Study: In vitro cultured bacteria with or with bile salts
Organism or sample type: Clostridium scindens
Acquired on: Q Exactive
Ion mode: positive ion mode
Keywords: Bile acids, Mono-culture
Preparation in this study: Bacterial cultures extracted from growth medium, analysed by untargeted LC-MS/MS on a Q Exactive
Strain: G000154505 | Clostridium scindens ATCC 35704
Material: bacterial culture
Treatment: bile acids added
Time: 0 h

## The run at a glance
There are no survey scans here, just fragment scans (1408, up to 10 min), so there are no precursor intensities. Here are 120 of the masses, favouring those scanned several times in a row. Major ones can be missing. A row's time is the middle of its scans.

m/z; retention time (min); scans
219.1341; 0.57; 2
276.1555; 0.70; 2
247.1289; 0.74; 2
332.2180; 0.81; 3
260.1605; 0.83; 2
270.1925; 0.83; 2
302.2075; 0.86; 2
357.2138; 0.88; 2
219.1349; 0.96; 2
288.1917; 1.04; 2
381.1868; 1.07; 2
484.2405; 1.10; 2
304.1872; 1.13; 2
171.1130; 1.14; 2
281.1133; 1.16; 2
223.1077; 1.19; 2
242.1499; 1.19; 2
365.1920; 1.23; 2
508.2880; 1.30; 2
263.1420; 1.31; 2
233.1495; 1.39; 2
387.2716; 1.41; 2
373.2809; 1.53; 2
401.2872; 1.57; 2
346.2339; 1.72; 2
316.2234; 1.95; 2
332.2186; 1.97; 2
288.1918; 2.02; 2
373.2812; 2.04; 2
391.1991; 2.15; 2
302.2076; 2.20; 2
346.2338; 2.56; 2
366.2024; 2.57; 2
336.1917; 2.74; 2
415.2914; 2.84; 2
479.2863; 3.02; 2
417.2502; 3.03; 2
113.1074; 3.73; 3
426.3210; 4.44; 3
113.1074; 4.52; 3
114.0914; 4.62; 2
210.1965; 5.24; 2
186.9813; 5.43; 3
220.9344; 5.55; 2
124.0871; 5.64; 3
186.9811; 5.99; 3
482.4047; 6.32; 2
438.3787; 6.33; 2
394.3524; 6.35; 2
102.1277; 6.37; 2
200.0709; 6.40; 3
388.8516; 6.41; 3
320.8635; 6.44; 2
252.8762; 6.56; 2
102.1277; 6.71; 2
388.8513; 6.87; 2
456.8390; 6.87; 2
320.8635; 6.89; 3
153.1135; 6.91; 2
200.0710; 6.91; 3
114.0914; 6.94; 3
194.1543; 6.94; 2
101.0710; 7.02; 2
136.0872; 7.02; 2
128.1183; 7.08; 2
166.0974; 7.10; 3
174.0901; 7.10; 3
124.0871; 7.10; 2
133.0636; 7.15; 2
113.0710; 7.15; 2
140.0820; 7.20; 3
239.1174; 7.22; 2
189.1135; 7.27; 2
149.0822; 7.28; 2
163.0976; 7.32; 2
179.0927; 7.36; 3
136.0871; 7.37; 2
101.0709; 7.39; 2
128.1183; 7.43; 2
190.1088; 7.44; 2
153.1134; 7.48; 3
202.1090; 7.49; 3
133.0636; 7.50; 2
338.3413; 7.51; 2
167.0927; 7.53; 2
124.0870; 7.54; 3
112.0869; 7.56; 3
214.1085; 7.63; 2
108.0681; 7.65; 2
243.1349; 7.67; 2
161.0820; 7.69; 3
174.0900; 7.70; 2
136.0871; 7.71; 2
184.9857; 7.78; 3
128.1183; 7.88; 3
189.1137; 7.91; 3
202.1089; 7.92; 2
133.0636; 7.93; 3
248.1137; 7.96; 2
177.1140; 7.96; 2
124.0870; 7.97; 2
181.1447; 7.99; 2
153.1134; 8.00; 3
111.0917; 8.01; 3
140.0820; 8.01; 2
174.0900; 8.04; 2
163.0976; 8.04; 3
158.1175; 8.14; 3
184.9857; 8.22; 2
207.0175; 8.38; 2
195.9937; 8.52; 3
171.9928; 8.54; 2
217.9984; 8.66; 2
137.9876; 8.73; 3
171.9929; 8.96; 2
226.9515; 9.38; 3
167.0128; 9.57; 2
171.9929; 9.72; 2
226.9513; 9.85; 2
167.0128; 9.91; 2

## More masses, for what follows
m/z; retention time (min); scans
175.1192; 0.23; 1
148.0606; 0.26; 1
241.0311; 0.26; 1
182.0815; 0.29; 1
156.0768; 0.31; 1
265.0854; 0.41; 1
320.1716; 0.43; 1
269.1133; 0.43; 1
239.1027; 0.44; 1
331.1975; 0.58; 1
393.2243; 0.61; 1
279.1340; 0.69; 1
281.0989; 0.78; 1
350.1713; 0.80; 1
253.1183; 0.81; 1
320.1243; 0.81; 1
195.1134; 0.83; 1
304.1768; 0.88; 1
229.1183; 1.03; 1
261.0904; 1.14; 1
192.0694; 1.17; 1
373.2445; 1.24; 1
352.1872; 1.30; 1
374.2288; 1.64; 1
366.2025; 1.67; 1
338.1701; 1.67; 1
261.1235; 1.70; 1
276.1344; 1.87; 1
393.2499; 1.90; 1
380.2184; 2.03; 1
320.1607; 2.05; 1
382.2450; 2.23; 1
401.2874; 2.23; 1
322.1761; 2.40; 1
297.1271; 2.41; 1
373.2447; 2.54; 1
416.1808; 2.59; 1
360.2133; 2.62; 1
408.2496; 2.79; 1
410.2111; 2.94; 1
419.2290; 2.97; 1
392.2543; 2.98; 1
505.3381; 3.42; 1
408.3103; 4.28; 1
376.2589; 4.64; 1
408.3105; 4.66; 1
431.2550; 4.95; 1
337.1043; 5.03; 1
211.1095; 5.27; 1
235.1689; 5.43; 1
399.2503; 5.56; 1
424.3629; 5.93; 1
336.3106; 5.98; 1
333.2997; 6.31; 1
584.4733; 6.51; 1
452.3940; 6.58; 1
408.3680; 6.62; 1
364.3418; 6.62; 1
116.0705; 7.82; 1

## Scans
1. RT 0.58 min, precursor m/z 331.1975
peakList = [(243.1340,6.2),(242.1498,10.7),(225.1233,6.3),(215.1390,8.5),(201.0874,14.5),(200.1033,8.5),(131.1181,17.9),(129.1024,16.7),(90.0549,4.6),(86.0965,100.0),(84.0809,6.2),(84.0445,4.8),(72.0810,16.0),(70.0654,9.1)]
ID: Tentatively Leu-Gln-Ala, CC(C)CC(N)C(=O)NC(CCC(N)=O)C(=O)NC(C)C(=O)O or a related isomer (C14H26N4O5, [M+H]+). Confidence 0.51.
Annotated peaks:
  243.1340 C11H19N2O4+ (loss of C3H8N2O)
  242.1498 C11H20N3O3+ (loss of C3H7NO2)
  225.1233 C11H17N2O3+
  215.1390 C10H19N2O3+
  201.0874 C8H13N2O4+
  200.1033 C8H14N3O3+
  131.1181 C6H15N2O+
  129.1024 C6H13N2O+
  90.0549 C3H8NO2+
  86.0965 C5H12N+
  84.0809 C5H10N+
  84.0445 C4H6NO+
  72.0810 C4H10N+
  70.0654 C4H8N+

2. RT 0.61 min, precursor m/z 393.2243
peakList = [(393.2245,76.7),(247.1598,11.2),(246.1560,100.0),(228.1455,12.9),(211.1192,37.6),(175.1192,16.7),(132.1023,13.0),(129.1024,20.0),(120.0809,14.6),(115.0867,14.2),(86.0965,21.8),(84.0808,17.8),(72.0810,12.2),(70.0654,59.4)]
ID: Tentatively Ala-Arg-Phe, CC(N)C(=O)NC(CCCN=C(N)N)C(=O)NC(Cc1ccccc1)C(=O)O or a related isomer (C18H28N6O4, [M+H]+). Confidence 0.51.
Annotated peaks:
  393.2245 C18H29N6O4+ (precursor)
  246.1560 C9H20N5O3+
  228.1455 C9H18N5O2+
  211.1192 C9H15N4O2+
  175.1192 C6H15N4O2+
  132.1023 C6H14NO2+
  129.1024 C6H13N2O+
  120.0809 C8H10N+
  115.0867 C5H11N2O+
  86.0965 C5H12N+
  84.0808 C5H10N+
  72.0810 C4H10N+
  70.0654 C4H8N+
Structure candidates for C18H28N6O4 [M+H]+, most likely first:
  Ala-Arg-Phe, CC(N)C(=O)NC(CCCN=C(N)N)C(=O)NC(Cc1ccccc1)C(=O)O: 0.18
  Phe-Ala-Arg, CC(NC(=O)C(N)Cc1ccccc1)C(=O)NC(CCCNC(=N)N)C(=O)O: 0.12
  something else: 0.70

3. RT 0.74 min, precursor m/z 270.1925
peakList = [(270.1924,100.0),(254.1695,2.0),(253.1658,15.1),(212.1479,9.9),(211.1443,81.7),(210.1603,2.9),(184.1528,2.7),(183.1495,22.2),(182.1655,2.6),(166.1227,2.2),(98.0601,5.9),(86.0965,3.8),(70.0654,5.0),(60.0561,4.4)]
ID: Tentatively cyclo(L-Leu-Arg), CC(C)CC1NC(=O)C(CCCNC(=N)N)NC1=O or a related isomer (C12H23N5O2, [M+H]+). Confidence 0.51. Class: Carboxylic acids and derivatives.
Annotated peaks:
  270.1924 C12H24N5O2+ (precursor)
  253.1658 C12H21N4O2+ (loss of NH3)
  211.1443 C11H19N2O2+ (loss of CH5N3)
  183.1495 C10H19N2O+ (loss of C2H5N3O)
  98.0601 C5H8NO+
  86.0965 C5H12N+
  70.0654 C4H8N+
Structure candidates for C12H23N5O2 [M+H]+, most likely first:
  cyclo(L-Leu-Arg), CC(C)CC1NC(=O)C(CCCNC(=N)N)NC1=O: 0.36
  CCC(C)C1NC(=O)C(CCCNC(=N)N)NC1=O (in silico): 0.08
  something else: 0.56

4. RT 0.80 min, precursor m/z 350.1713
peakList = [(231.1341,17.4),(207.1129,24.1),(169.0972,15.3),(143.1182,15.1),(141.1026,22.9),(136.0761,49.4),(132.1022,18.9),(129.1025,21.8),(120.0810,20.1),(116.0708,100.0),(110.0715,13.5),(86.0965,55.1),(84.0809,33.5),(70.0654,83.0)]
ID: Tentatively Ala-Tyr-Pro, CC(N)C(=O)NC(Cc1ccc(O)cc1)C(=O)N1CCCC1C(=O)O or a related isomer (C17H23N3O5, [M+H]+). Confidence 0.51.
Annotated peaks:
  231.1341 C10H19N2O4+
  207.1129 C11H15N2O2+
  169.0972 C8H13N2O2+
  143.1182 C7H15N2O+
  141.1026 C7H13N2O+
  136.0761 C8H10NO+
  132.1022 C6H14NO2+
  129.1025 C6H13N2O+
  120.0810 C8H10N+
  116.0708 C5H10NO2+
  110.0715 C5H8N3+
  86.0965 C5H12N+
  84.0809 C5H10N+
  70.0654 C4H8N+
Structure candidates for C17H23N3O5 [M+H]+, most likely first:
  Ala-Tyr-Pro, CC(N)C(=O)NC(Cc1ccc(O)cc1)C(=O)N1CCCC1C(=O)O: 0.11
  Tyr-Ala-Pro, CC(NC(=O)C(N)Cc1ccc(O)cc1)C(=O)N1CCCC1C(=O)O: 0.09
  something else: 0.80

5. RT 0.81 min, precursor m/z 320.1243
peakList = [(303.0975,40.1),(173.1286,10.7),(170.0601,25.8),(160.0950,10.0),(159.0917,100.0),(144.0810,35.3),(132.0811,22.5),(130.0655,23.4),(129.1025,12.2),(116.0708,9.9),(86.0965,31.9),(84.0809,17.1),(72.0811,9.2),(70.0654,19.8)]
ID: Likely Tryptophyl-Aspartate, NC(Cc1c[nH]c2ccccc12)C(=O)NC(CC(=O)O)C(=O)O or a close isomer (C15H17N3O5, [M+H]+). Confidence 0.72. Class: Carboxylic acids and derivatives.
Annotated peaks:
  303.0975 C15H15N2O5+ (loss of NH3)
  170.0601 C11H8NO+
  159.0917 C10H11N2+
  144.0810 C10H10N+
  132.0811 C9H10N+
  130.0655 C9H8N+
  129.1025 C6H13N2O+
  116.0708 C5H10NO2+
  86.0965 C5H12N+
  84.0809 C5H10N+
  72.0811 C4H10N+
  70.0654 C4H8N+

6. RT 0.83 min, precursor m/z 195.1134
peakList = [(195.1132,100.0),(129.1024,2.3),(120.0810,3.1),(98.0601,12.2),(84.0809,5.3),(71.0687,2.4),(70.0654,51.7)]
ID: Tentatively O=C1C2CCCN2C(=O)C2CCCN12 or a related isomer (C10H14N2O2, [M+H]+). Confidence 0.63.
Annotated peaks:
  195.1132 C10H15N2O2+ (precursor)
  129.1024 C6H13N2O+ (loss of C4H2O)
  120.0810 C8H10N+ (loss of C2H5NO2)
  98.0601 C5H8NO+ (loss of C5H7NO)
  84.0809 C5H10N+
  70.0654 C4H8N+

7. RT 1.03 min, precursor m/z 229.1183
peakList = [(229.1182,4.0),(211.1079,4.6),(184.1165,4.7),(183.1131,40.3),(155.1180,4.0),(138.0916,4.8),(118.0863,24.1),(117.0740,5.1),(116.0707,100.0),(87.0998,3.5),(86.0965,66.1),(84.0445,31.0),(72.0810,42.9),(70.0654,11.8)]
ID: C10H16N2O4, seen as [M+H]+. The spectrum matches Pyroglutamylvaline, CC(C)C(NC(=O)C1CCC(=O)N1)C(=O)O (MSI level 2).
Annotated peaks:
  229.1182 C10H17N2O4+ (precursor)
  211.1079 C10H15N2O3+ (loss of H2O)
  183.1131 C9H15N2O2+ (loss of CH2O2)
  155.1180 C8H15N2O+ (loss of C2H2O3)
  138.0916 C8H12NO+ (loss of C2H5NO3)
  118.0863 C5H12NO2+
  116.0707 C5H10NO2+
  86.0965 C5H12N+
  84.0445 C4H6NO+ (piece *C1CCC(=O)N1)
  72.0810 C4H10N+ valine immonium
  70.0654 C4H8N+ pyrrolinium (proline/pyrrolidine immonium)

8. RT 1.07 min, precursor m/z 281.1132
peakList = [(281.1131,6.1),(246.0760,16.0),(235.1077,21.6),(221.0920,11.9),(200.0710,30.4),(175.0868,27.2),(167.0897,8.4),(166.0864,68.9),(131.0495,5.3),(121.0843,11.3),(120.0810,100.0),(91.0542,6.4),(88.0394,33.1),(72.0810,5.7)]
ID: Neutral formula C13H16N2O5 ([M+H]+); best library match Asp-Phe, SMILES NC(CC(=O)O)C(O)=NC(Cc1ccccc1)C(=O)O. Belongs to Carboxylic acids and derivatives.
Annotated peaks:
  281.1131 C13H17N2O5+ (precursor)
  246.0760 C13H12NO4+ (loss of H2O + NH3)
  235.1077 C12H15N2O3+ (loss of CH2O2)
  221.0920 C11H13N2O3+ (piece *C(N)C(O)=NC(Cc1ccccc1)C(=O)O)
  200.0710 C12H10NO2+
  175.0868 C10H11N2O+
  166.0864 C9H12NO2+
  131.0495 C9H7O+
  120.0810 C8H10N+ phenylalanine immonium
  91.0542 C7H7+ benzyl/tropylium
  88.0394 C3H6NO2+

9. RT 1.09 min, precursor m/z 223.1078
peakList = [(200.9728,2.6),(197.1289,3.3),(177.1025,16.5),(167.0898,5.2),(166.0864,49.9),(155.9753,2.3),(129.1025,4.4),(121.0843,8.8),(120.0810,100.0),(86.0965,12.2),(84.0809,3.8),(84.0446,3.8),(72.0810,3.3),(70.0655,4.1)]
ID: [M+H]+ of Glycyl-L-phenylalanine (C11H14N2O3); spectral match. NCC(=O)NC(Cc1ccccc1)C(=O)O.
Annotated peaks:
  177.1025 C10H13N2O+ (loss of CH2O2)
  166.0864 C9H12NO2+ (piece *NC(Cc1ccccc1)C(=O)O)
  120.0810 C8H10N+ phenylalanine immonium

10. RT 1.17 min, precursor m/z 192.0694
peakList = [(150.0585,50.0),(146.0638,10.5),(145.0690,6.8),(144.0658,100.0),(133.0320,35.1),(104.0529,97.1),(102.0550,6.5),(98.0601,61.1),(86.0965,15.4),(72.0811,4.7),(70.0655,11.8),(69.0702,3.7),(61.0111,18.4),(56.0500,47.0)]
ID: Level 2: N-acetyl-dl-methionine | C7H13NO3S | [M+H]+ | CSCCC(N=C(C)O)C(=O)O Alternative with the same formula: CCCC(=O)NC(CS)C(=O)O. (Carboxylic acids and derivatives).
Annotated peaks:
  150.0585 C5H12NO2S+ (loss of C2H2O)
  146.0638 C6H12NOS+ (loss of CH2O2)
  144.0658 C6H10NO3+ (loss of CH4S)
  133.0320 C5H9O2S+ (loss of C2H5NO)
  104.0529 C4H10NS+ (loss of C3H4O3)
  102.0550 C4H8NO2+ (loss of C3H6OS)
  98.0601 C5H8NO+ (loss of C2H6O2S)
  61.0111 C2H5S+
  56.0500 C3H6N+

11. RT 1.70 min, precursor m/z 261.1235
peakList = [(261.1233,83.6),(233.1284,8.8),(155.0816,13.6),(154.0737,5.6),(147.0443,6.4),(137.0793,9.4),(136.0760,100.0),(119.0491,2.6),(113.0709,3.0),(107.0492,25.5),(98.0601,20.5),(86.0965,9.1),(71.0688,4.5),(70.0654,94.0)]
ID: [M+H]+, C14H16N2O3, O=C1C(Cc2ccc(O)cc2)N=C(O)C2CCCN12, cyclo(tyrosyl-prolyl) [level 2]. Belongs to Organic acids and derivatives > Carboxylic acids and derivatives.
Annotated peaks:
  261.1233 C14H17N2O3+ (precursor)
  233.1284 C13H17N2O2+ (loss of CO)
  155.0816 C7H11N2O2+ (piece *C1N=C(O)C2CCCN2C1=O)
  147.0443 C9H7O2+
  136.0760 C8H10NO+ tyrosine immonium
  119.0491 C8H7O+
  113.0709 C5H9N2O+
  107.0492 C7H7O+ hydroxybenzyl
  98.0601 C5H8NO+
  70.0654 C4H8N+ pyrrolinium (proline/pyrrolidine immonium)

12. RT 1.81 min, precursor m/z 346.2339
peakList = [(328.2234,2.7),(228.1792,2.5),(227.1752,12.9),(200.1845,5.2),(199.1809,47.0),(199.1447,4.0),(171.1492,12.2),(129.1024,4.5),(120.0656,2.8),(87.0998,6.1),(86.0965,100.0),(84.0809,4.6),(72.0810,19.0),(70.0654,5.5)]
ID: Tentatively Leu-Leu-Thr, CC(C)CC(N)C(=O)NC(CC(C)C)C(=O)NC(C(=O)O)C(C)O or a related isomer (C16H31N3O5, [M+H]+). Confidence 0.51. Class: Polypeptides.
Annotated peaks:
  227.1752 C12H23N2O2+
  199.1809 C11H23N2O+
  199.1447 C10H19N2O2+
  171.1492 C9H19N2O+
  129.1024 C6H13N2O+
  86.0965 C5H12N+
  84.0809 C5H10N+
  72.0810 C4H10N+
  70.0654 C4H8N+

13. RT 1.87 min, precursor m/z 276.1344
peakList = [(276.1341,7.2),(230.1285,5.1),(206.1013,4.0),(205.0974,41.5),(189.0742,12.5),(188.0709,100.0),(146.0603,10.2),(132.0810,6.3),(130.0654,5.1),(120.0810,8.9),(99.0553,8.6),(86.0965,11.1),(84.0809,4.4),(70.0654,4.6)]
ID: Likely Alanyl-tryptophan, CC(N)C(=O)NC(Cc1c[nH]c2ccccc12)C(=O)O or a close isomer (C14H17N3O3, [M+H]+). Confidence 0.73. Class: Carboxylic acids and derivatives.
Annotated peaks:
  276.1341 C14H18N3O3+ (precursor)
  230.1285 C13H16N3O+ (loss of CH2O2)
  205.0974 C11H13N2O2+ (loss of C3H5NO)
  188.0709 C11H10NO2+ (loss of C3H8N2O)
  146.0603 C9H8NO+
  132.0810 C9H10N+
  130.0654 C9H8N+
  120.0810 C8H10N+
  99.0553 C4H7N2O+
  86.0965 C5H12N+
  84.0809 C5H10N+
  70.0654 C4H8N+

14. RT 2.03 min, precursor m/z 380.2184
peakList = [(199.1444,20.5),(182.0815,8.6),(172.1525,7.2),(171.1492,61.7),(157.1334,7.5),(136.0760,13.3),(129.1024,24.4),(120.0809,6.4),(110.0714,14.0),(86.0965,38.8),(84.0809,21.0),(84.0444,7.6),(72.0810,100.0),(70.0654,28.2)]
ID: Tentatively Val-Val-Tyr, CC(C)C(N)C(=O)NC(C(=O)NC(Cc1ccc(O)cc1)C(=O)O)C(C)C or a related isomer (C19H29N3O5, [M+H]+). Confidence 0.57. Class: Polypeptides.
Annotated peaks:
  199.1444 C10H19N2O2+
  182.0815 C9H12NO3+
  171.1492 C9H19N2O+
  157.1334 C8H17N2O+
  136.0760 C8H10NO+
  129.1024 C6H13N2O+
  120.0809 C8H10N+
  110.0714 C5H8N3+
  86.0965 C5H12N+
  84.0809 C5H10N+
  84.0444 C4H6NO+
  72.0810 C4H10N+
  70.0654 C4H8N+

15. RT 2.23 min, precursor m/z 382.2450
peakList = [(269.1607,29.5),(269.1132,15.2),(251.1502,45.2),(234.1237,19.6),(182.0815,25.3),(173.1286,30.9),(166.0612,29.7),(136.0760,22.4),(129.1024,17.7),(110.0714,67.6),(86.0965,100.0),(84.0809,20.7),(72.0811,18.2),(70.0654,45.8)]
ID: Tentatively CCC(C)C(NC(=O)C(Cc1cnc[nH]1)NC(=O)C(N)CC(C)C)C(=O)O or a related isomer (C18H31N5O4, [M+H]+). Confidence 0.52. Class: Polypeptides.
Annotated peaks:
  269.1607 C12H21N4O3+
  251.1502 C12H19N4O2+
  234.1237 C12H16N3O2+
  182.0815 C9H12NO3+
  173.1286 C8H17N2O2+
  166.0612 C7H8N3O2+
  136.0760 C8H10NO+
  129.1024 C6H13N2O+
  110.0714 C5H8N3+
  86.0965 C5H12N+
  84.0809 C5H10N+
  72.0811 C4H10N+
  70.0654 C4H8N+

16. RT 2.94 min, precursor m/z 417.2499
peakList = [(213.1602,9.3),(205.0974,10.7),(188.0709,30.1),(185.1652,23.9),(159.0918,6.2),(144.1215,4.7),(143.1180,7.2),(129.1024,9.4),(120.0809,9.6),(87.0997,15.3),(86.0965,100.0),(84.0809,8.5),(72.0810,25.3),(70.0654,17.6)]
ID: Tentatively CCC(C)C(N)C(=O)NC(C(=O)NC(Cc1c[nH]c2ccccc12)C(=O)O)C(C)C or a related isomer (C22H32N4O4, [M+H]+). Confidence 0.53. Class: Polypeptides.
Annotated peaks:
  213.1602 C11H21N2O2+
  205.0974 C11H13N2O2+
  188.0709 C11H10NO2+
  185.1652 C10H21N2O+
  159.0918 C10H11N2+
  143.1180 C7H15N2O+
  129.1024 C6H13N2O+
  120.0809 C8H10N+
  86.0965 C5H12N+
  84.0809 C5H10N+
  72.0810 C4H10N+
  70.0654 C4H8N+
Structure candidates for C22H32N4O4 [M+H]+, most likely first:
  CCC(C)C(N)C(=O)NC(C(=O)NC(Cc1c[nH]c2ccccc12)C(=O)O)C(C)C: 0.15
  CCC(C)C(NC(=O)C(N)C(C)C)C(=O)NC(Cc1c[nH]c2ccccc12)C(=O)O: 0.08
  CC(C)CC(N)C(=O)NC(C(=O)NC(Cc1c[nH]c2ccccc12)C(=O)O)C(C)C: 0.08
  something else: 0.69

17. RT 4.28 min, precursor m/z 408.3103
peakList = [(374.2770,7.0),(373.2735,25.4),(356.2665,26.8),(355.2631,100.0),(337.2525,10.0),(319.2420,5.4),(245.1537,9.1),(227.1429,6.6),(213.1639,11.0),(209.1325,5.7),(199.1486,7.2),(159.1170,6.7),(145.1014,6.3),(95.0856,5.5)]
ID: Tentatively 7alpha-hydroxy-3-oxo-5beta-cholan-24-oate, CC(CCC(=O)O)C1CCC2C3C(O)CC4CC(=O)CCC4(C)C3CCC12C or a related isomer (C24H38O4, [M+NH4]+). Confidence 0.68. Class: Steroids and steroid derivatives.
Annotated peaks:
  373.2735 C24H37O3+ (loss of H2O + NH3)
  355.2631 C24H35O2+ (loss of 2 H2O + NH3)
  337.2525 C24H33O+
  319.2420 C24H31+
  213.1639 C16H21+
  209.1325 C16H17+
  199.1486 C15H19+
  159.1170 C12H15+
  145.1014 C11H13+
  95.0856 C7H11+

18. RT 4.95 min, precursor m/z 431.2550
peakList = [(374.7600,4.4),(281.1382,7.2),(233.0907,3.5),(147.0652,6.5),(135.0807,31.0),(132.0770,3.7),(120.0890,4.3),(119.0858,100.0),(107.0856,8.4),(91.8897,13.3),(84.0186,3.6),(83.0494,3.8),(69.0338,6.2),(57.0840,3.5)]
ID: Tentatively Deoxycholic acid, CC(CCC(=O)O)C1CCC2C3CCC4CC(O)CCC4(C)C3CC(O)C12C or a related isomer (C24H40O4, [M+K]+). Another ion of the same compound would help confirm this. Confidence 0.68.
Annotated peaks:
  147.0652 C6H11O4+
  135.0807 C9H11O+
  119.0858 C9H11+
  107.0856 C8H11+
  69.0338 C4H5O+

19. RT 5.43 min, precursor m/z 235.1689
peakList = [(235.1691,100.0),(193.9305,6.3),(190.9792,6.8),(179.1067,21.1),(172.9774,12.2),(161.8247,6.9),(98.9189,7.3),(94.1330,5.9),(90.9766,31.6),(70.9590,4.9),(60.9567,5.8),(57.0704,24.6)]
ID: [M+H]+ of C15H22O2, probably 3,5-Ditert-butyl-4-hydroxybenzaldehyde, CC(C)(C)c1cc(C=O)cc(C(C)(C)C)c1O.

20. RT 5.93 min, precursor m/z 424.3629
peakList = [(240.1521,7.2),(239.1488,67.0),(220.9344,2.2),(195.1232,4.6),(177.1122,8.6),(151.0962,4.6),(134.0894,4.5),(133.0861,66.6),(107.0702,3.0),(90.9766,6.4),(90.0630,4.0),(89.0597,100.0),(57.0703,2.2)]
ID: Likely Laureth-5, CCCCCCCCCCCCOCCOCCOCCOCCOCCO or a close isomer (C22H46O6, [M+NH4]+). Confidence 0.78.
Annotated peaks:
  239.1488 C10H23O6+
  195.1232 C8H19O5+
  151.0962 C6H15O4+
Structure candidates for C22H46O6 [M+NH4]+, most likely first:
  Laureth-5, CCCCCCCCCCCCOCCOCCOCCOCCOCCO: 0.49
  CCCCCCCCCCC(C)OCCOCCOCCOCCOCCO: 0.17
  CCCCCCCCCC(CC)OCCOCCOCCOCCOCCO: 0.09
  CCCCCCCC(CCCC)OCCOCCOCCOCCOCCO: 0.04
  something else: 0.21

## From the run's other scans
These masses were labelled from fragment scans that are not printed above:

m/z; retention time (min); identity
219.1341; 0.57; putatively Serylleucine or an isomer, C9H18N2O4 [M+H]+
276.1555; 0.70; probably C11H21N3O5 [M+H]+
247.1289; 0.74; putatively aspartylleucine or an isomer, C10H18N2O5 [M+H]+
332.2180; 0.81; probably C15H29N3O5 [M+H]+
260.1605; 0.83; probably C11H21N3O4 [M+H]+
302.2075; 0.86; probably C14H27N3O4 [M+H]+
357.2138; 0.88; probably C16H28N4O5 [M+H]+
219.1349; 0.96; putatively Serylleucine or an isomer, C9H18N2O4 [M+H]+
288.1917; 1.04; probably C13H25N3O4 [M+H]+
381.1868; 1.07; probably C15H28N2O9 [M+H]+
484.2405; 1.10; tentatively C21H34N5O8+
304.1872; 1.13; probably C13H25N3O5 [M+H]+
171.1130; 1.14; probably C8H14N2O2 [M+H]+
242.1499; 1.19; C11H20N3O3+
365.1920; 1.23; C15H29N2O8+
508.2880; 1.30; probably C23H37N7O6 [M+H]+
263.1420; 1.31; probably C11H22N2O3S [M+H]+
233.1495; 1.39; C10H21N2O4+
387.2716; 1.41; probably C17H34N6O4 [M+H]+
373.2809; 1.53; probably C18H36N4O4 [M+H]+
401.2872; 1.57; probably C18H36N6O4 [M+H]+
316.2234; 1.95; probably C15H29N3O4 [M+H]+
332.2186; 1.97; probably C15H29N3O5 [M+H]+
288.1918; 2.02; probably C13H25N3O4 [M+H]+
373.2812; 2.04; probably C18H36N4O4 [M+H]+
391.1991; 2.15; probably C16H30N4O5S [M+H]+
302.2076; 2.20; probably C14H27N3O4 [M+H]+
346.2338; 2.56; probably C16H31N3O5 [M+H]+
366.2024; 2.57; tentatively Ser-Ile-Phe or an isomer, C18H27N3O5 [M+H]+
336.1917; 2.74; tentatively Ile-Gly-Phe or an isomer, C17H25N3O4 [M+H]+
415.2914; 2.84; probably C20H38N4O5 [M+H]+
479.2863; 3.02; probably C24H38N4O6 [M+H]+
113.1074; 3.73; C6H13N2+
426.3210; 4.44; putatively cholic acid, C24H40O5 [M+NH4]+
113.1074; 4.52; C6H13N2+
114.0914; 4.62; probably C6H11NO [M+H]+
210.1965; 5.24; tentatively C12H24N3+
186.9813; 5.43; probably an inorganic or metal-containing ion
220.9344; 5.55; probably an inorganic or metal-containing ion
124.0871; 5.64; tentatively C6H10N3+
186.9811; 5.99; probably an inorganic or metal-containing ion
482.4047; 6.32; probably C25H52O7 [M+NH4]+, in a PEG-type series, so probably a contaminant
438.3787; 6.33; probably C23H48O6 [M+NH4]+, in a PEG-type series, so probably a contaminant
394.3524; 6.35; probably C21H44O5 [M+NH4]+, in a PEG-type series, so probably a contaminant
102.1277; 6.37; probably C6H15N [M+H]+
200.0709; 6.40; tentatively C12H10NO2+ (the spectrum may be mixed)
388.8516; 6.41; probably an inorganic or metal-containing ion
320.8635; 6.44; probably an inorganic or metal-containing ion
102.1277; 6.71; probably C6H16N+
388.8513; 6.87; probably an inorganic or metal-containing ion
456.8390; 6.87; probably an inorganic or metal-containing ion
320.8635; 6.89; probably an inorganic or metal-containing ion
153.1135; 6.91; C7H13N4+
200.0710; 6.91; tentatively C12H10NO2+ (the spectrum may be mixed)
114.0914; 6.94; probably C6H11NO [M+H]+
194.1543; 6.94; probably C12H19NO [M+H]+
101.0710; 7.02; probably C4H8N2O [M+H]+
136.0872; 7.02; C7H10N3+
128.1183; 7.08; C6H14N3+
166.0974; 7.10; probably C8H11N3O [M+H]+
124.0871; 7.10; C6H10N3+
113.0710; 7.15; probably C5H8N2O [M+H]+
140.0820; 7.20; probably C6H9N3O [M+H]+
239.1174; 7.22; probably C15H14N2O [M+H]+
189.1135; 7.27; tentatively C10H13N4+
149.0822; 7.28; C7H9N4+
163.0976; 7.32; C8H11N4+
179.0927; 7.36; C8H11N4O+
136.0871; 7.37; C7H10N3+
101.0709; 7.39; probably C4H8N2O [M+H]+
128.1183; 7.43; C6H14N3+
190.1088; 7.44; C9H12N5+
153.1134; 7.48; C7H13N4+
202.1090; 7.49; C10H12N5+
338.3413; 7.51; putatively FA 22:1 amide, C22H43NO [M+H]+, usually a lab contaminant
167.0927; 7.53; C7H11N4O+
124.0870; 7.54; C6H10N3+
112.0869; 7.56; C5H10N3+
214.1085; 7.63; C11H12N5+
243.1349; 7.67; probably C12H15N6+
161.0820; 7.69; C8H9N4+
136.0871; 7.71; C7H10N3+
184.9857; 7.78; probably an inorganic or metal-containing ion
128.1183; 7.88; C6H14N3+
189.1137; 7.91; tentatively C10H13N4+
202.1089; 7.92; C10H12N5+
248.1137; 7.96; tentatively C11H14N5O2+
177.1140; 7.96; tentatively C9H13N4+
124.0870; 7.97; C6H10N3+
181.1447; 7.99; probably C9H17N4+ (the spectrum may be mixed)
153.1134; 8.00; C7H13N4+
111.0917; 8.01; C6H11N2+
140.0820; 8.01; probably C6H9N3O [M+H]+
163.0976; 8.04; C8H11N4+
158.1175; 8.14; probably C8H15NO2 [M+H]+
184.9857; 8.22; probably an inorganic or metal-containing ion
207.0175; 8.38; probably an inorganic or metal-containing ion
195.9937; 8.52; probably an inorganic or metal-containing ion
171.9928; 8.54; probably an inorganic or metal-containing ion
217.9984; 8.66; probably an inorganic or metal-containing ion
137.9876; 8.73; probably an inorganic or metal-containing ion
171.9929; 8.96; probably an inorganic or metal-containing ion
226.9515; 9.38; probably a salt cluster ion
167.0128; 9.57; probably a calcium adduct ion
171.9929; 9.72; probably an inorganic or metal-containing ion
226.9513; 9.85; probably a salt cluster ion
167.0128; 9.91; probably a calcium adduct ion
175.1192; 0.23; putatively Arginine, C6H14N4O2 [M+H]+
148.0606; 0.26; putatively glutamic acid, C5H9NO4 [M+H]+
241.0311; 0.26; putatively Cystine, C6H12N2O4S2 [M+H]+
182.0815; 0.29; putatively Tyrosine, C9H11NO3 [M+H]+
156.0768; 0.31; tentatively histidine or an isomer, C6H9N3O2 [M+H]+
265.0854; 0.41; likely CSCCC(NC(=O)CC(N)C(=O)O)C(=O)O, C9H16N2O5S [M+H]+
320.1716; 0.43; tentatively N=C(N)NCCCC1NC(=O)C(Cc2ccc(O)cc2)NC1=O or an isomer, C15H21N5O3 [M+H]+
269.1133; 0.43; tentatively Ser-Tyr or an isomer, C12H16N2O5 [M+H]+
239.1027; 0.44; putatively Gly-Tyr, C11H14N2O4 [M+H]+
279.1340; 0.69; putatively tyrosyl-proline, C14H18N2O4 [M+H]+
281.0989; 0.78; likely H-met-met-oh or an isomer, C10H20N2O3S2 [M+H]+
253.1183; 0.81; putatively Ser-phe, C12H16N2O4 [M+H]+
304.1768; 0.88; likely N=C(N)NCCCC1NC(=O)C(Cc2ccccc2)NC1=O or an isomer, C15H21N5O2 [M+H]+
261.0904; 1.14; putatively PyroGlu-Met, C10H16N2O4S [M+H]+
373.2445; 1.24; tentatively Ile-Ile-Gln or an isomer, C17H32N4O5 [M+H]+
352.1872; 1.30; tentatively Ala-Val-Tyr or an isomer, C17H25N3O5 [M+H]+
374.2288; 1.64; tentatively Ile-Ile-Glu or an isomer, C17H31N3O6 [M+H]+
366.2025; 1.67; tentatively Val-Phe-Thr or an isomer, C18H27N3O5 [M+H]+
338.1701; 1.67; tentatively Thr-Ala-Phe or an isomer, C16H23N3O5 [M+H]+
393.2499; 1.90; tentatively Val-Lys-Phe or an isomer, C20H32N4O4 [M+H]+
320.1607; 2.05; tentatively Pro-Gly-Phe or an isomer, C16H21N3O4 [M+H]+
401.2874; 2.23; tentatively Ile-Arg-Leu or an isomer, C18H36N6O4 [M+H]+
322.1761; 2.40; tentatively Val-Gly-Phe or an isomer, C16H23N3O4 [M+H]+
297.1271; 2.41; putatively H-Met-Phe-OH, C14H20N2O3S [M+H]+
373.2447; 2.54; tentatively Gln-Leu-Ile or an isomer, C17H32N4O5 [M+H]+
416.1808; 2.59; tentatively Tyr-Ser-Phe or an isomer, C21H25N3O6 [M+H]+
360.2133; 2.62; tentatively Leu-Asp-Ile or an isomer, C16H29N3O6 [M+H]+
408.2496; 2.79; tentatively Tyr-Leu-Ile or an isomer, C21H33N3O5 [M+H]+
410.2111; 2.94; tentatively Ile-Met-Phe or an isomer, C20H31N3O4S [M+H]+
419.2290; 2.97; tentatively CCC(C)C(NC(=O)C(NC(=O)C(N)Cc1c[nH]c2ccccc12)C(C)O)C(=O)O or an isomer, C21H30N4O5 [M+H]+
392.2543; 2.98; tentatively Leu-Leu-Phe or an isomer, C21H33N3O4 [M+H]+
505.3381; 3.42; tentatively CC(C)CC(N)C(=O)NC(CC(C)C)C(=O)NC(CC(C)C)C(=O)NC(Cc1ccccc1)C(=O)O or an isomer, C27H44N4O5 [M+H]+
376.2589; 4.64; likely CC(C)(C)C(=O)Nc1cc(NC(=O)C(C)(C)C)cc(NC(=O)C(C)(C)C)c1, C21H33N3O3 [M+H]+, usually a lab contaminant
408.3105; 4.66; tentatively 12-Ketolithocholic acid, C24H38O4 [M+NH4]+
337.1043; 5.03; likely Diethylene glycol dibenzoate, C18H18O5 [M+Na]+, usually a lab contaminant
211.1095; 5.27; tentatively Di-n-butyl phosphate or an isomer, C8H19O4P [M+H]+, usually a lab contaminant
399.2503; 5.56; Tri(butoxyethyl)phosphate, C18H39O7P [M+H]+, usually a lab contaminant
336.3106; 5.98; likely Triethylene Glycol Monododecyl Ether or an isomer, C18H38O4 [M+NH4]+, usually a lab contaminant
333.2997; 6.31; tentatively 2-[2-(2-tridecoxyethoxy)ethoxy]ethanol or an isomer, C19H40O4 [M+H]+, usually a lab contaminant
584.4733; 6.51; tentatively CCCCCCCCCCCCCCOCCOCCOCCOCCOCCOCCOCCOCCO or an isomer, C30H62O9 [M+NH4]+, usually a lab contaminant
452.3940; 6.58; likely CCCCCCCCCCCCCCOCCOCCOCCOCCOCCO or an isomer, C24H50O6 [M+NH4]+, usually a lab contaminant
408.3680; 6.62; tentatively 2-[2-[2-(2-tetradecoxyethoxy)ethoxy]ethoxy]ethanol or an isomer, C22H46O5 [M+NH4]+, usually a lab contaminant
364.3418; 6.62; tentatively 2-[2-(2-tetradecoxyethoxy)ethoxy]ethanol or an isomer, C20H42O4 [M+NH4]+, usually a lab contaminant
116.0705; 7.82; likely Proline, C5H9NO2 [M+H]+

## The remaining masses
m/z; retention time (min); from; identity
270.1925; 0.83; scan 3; tentatively cyclo(L-Leu-Arg) or an isomer, C12H23N5O2 [M+H]+
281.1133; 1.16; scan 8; putatively Asp-Phe, C13H16N2O5 [M+H]+
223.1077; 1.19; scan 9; putatively Glycyl-L-phenylalanine, C11H14N2O3 [M+H]+
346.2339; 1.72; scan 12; tentatively Leu-Leu-Thr or an isomer, C16H31N3O5 [M+H]+
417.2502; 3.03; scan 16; tentatively CCC(C)C(N)C(=O)NC(C(=O)NC(Cc1c[nH]c2ccccc12)C(=O)O)C(C)C or an isomer, C22H32N4O4 [M+H]+
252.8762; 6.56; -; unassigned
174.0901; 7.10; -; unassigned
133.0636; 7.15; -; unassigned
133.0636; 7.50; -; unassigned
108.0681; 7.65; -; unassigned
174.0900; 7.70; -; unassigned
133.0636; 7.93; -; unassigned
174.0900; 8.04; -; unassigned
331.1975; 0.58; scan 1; tentatively Leu-Gln-Ala or an isomer, C14H26N4O5 [M+H]+
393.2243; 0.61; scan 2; tentatively Ala-Arg-Phe or an isomer, C18H28N6O4 [M+H]+
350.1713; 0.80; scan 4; tentatively Ala-Tyr-Pro or an isomer, C17H23N3O5 [M+H]+
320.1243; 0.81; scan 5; likely Tryptophyl-Aspartate or an isomer, C15H17N3O5 [M+H]+
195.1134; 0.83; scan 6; tentatively O=C1C2CCCN2C(=O)C2CCCN12 or an isomer, C10H14N2O2 [M+H]+
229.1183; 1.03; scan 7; putatively Pyroglutamylvaline, C10H16N2O4 [M+H]+
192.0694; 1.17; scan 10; putatively N-acetyl-dl-methionine or an isomer, C7H13NO3S [M+H]+
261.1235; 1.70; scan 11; putatively cyclo(tyrosyl-prolyl), C14H16N2O3 [M+H]+
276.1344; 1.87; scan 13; likely Alanyl-tryptophan or an isomer, C14H17N3O3 [M+H]+
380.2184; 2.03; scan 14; tentatively Val-Val-Tyr or an isomer, C19H29N3O5 [M+H]+
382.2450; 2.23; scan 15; tentatively CCC(C)C(NC(=O)C(Cc1cnc[nH]1)NC(=O)C(N)CC(C)C)C(=O)O or an isomer, C18H31N5O4 [M+H]+
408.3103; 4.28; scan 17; tentatively 7alpha-hydroxy-3-oxo-5beta-cholan-24-oate or an isomer, C24H38O4 [M+NH4]+
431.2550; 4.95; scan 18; tentatively Deoxycholic acid or an isomer, C24H40O4 [M+K]+
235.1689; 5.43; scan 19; likely 3,5-Ditert-butyl-4-hydroxybenzaldehyde, C15H22O2 [M+H]+, usually a lab contaminant
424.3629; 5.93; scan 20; likely Laureth-5 or an isomer, C22H46O6 [M+NH4]+, usually a lab contaminant

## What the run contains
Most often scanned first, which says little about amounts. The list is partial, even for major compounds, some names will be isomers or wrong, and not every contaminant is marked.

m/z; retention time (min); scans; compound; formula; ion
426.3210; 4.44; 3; putatively cholic acid; C24H40O5; [M+NH4]+
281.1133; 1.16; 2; putatively Asp-Phe; C13H16N2O5; [M+H]+
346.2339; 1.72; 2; tentatively Leu-Leu-Thr or an isomer; C16H31N3O5; [M+H]+
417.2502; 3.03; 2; tentatively CCC(C)C(N)C(=O)NC(C(=O)NC(Cc1c[nH]c2ccccc12)C(=O)O)C(C)C or an isomer; C22H32N4O4; [M+H]+
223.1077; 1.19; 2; putatively Glycyl-L-phenylalanine; C11H14N2O3; [M+H]+
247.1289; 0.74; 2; putatively aspartylleucine or an isomer; C10H18N2O5; [M+H]+
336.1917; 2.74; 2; tentatively Ile-Gly-Phe or an isomer; C17H25N3O4; [M+H]+
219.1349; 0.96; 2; putatively Serylleucine or an isomer; C9H18N2O4; [M+H]+
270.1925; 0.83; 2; tentatively cyclo(L-Leu-Arg) or an isomer; C12H23N5O2; [M+H]+
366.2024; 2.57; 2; tentatively Ser-Ile-Phe or an isomer; C18H27N3O5; [M+H]+
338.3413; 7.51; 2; putatively FA 22:1 amide, usually a lab contaminant; C22H43NO; [M+H]+
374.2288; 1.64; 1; tentatively Ile-Ile-Glu or an isomer; C17H31N3O6; [M+H]+
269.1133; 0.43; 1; tentatively Ser-Tyr or an isomer; C12H16N2O5; [M+H]+
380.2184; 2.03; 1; tentatively Val-Val-Tyr or an isomer; C19H29N3O5; [M+H]+
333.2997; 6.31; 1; tentatively 2-[2-(2-tridecoxyethoxy)ethoxy]ethanol or an isomer, usually a lab contaminant; C19H40O4; [M+H]+
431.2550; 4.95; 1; tentatively Deoxycholic acid or an isomer; C24H40O4; [M+K]+
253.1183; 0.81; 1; putatively Ser-phe; C12H16N2O4; [M+H]+
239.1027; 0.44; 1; putatively Gly-Tyr; C11H14N2O4; [M+H]+
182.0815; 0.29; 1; putatively Tyrosine; C9H11NO3; [M+H]+
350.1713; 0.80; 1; tentatively Ala-Tyr-Pro or an isomer; C17H23N3O5; [M+H]+
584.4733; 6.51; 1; tentatively CCCCCCCCCCCCCCOCCOCCOCCOCCOCCOCCOCCOCCO or an isomer, usually a lab contaminant; C30H62O9; [M+NH4]+
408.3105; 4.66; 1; tentatively 12-Ketolithocholic acid; C24H38O4; [M+NH4]+
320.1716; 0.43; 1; tentatively N=C(N)NCCCC1NC(=O)C(Cc2ccc(O)cc2)NC1=O or an isomer; C15H21N5O3; [M+H]+
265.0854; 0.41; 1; likely CSCCC(NC(=O)CC(N)C(=O)O)C(=O)O; C9H16N2O5S; [M+H]+
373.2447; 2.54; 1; tentatively Gln-Leu-Ile or an isomer; C17H32N4O5; [M+H]+
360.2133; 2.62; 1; tentatively Leu-Asp-Ile or an isomer; C16H29N3O6; [M+H]+
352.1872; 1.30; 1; tentatively Ala-Val-Tyr or an isomer; C17H25N3O5; [M+H]+
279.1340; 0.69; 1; putatively tyrosyl-proline; C14H18N2O4; [M+H]+
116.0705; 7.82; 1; likely Proline; C5H9NO2; [M+H]+
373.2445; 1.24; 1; tentatively Ile-Ile-Gln or an isomer; C17H32N4O5; [M+H]+
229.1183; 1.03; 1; putatively Pyroglutamylvaline; C10H16N2O4; [M+H]+
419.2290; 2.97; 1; tentatively CCC(C)C(NC(=O)C(NC(=O)C(N)Cc1c[nH]c2ccccc12)C(C)O)C(=O)O or an isomer; C21H30N4O5; [M+H]+
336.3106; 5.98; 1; likely Triethylene Glycol Monododecyl Ether or an isomer, usually a lab contaminant; C18H38O4; [M+NH4]+
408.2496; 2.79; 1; tentatively Tyr-Leu-Ile or an isomer; C21H33N3O5; [M+H]+
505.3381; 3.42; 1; tentatively CC(C)CC(N)C(=O)NC(CC(C)C)C(=O)NC(CC(C)C)C(=O)NC(Cc1ccccc1)C(=O)O or an isomer; C27H44N4O5; [M+H]+
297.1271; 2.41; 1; putatively H-Met-Phe-OH; C14H20N2O3S; [M+H]+
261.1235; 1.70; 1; putatively cyclo(tyrosyl-prolyl); C14H16N2O3; [M+H]+
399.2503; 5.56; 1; Tri(butoxyethyl)phosphate, usually a lab contaminant; C18H39O7P; [M+H]+
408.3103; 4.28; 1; tentatively 7alpha-hydroxy-3-oxo-5beta-cholan-24-oate or an isomer; C24H38O4; [M+NH4]+
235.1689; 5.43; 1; likely 3,5-Ditert-butyl-4-hydroxybenzaldehyde, usually a lab contaminant; C15H22O2; [M+H]+
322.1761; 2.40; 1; tentatively Val-Gly-Phe or an isomer; C16H23N3O4; [M+H]+
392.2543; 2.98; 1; tentatively Leu-Leu-Phe or an isomer; C21H33N3O4; [M+H]+
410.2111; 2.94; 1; tentatively Ile-Met-Phe or an isomer; C20H31N3O4S; [M+H]+
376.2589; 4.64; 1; likely CC(C)(C)C(=O)Nc1cc(NC(=O)C(C)(C)C)cc(NC(=O)C(C)(C)C)c1, usually a lab contaminant; C21H33N3O3; [M+H]+
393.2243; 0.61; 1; tentatively Ala-Arg-Phe or an isomer; C18H28N6O4; [M+H]+
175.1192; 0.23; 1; putatively Arginine; C6H14N4O2; [M+H]+
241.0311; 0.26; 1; putatively Cystine; C6H12N2O4S2; [M+H]+
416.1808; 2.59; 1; tentatively Tyr-Ser-Phe or an isomer; C21H25N3O6; [M+H]+
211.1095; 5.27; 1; tentatively Di-n-butyl phosphate or an isomer, usually a lab contaminant; C8H19O4P; [M+H]+
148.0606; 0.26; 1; putatively glutamic acid; C5H9NO4; [M+H]+
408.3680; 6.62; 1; tentatively 2-[2-[2-(2-tetradecoxyethoxy)ethoxy]ethoxy]ethanol or an isomer, usually a lab contaminant; C22H46O5; [M+NH4]+
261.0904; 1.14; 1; putatively PyroGlu-Met; C10H16N2O4S; [M+H]+
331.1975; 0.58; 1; tentatively Leu-Gln-Ala or an isomer; C14H26N4O5; [M+H]+
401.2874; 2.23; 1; tentatively Ile-Arg-Leu or an isomer; C18H36N6O4; [M+H]+
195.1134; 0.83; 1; tentatively O=C1C2CCCN2C(=O)C2CCCN12 or an isomer; C10H14N2O2; [M+H]+
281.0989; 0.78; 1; likely H-met-met-oh or an isomer; C10H20N2O3S2; [M+H]+
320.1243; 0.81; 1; likely Tryptophyl-Aspartate or an isomer; C15H17N3O5; [M+H]+
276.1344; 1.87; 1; likely Alanyl-tryptophan or an isomer; C14H17N3O3; [M+H]+
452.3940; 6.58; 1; likely CCCCCCCCCCCCCCOCCOCCOCCOCCOCCO or an isomer, usually a lab contaminant; C24H50O6; [M+NH4]+
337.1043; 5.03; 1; likely Diethylene glycol dibenzoate, usually a lab contaminant; C18H18O5; [M+Na]+
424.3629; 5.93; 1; likely Laureth-5 or an isomer, usually a lab contaminant; C22H46O6; [M+NH4]+
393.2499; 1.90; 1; tentatively Val-Lys-Phe or an isomer; C20H32N4O4; [M+H]+
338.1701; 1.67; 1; tentatively Thr-Ala-Phe or an isomer; C16H23N3O5; [M+H]+
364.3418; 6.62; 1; tentatively 2-[2-(2-tetradecoxyethoxy)ethoxy]ethanol or an isomer, usually a lab contaminant; C20H42O4; [M+NH4]+
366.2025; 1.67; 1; tentatively Val-Phe-Thr or an isomer; C18H27N3O5; [M+H]+
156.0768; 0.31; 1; tentatively histidine or an isomer; C6H9N3O2; [M+H]+
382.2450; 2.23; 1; tentatively CCC(C)C(NC(=O)C(Cc1cnc[nH]1)NC(=O)C(N)CC(C)C)C(=O)O or an isomer; C18H31N5O4; [M+H]+
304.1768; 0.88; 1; likely N=C(N)NCCCC1NC(=O)C(Cc2ccccc2)NC1=O or an isomer; C15H21N5O2; [M+H]+
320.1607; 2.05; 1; tentatively Pro-Gly-Phe or an isomer; C16H21N3O4; [M+H]+
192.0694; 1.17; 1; putatively N-acetyl-dl-methionine or an isomer; C7H13NO3S; [M+H]+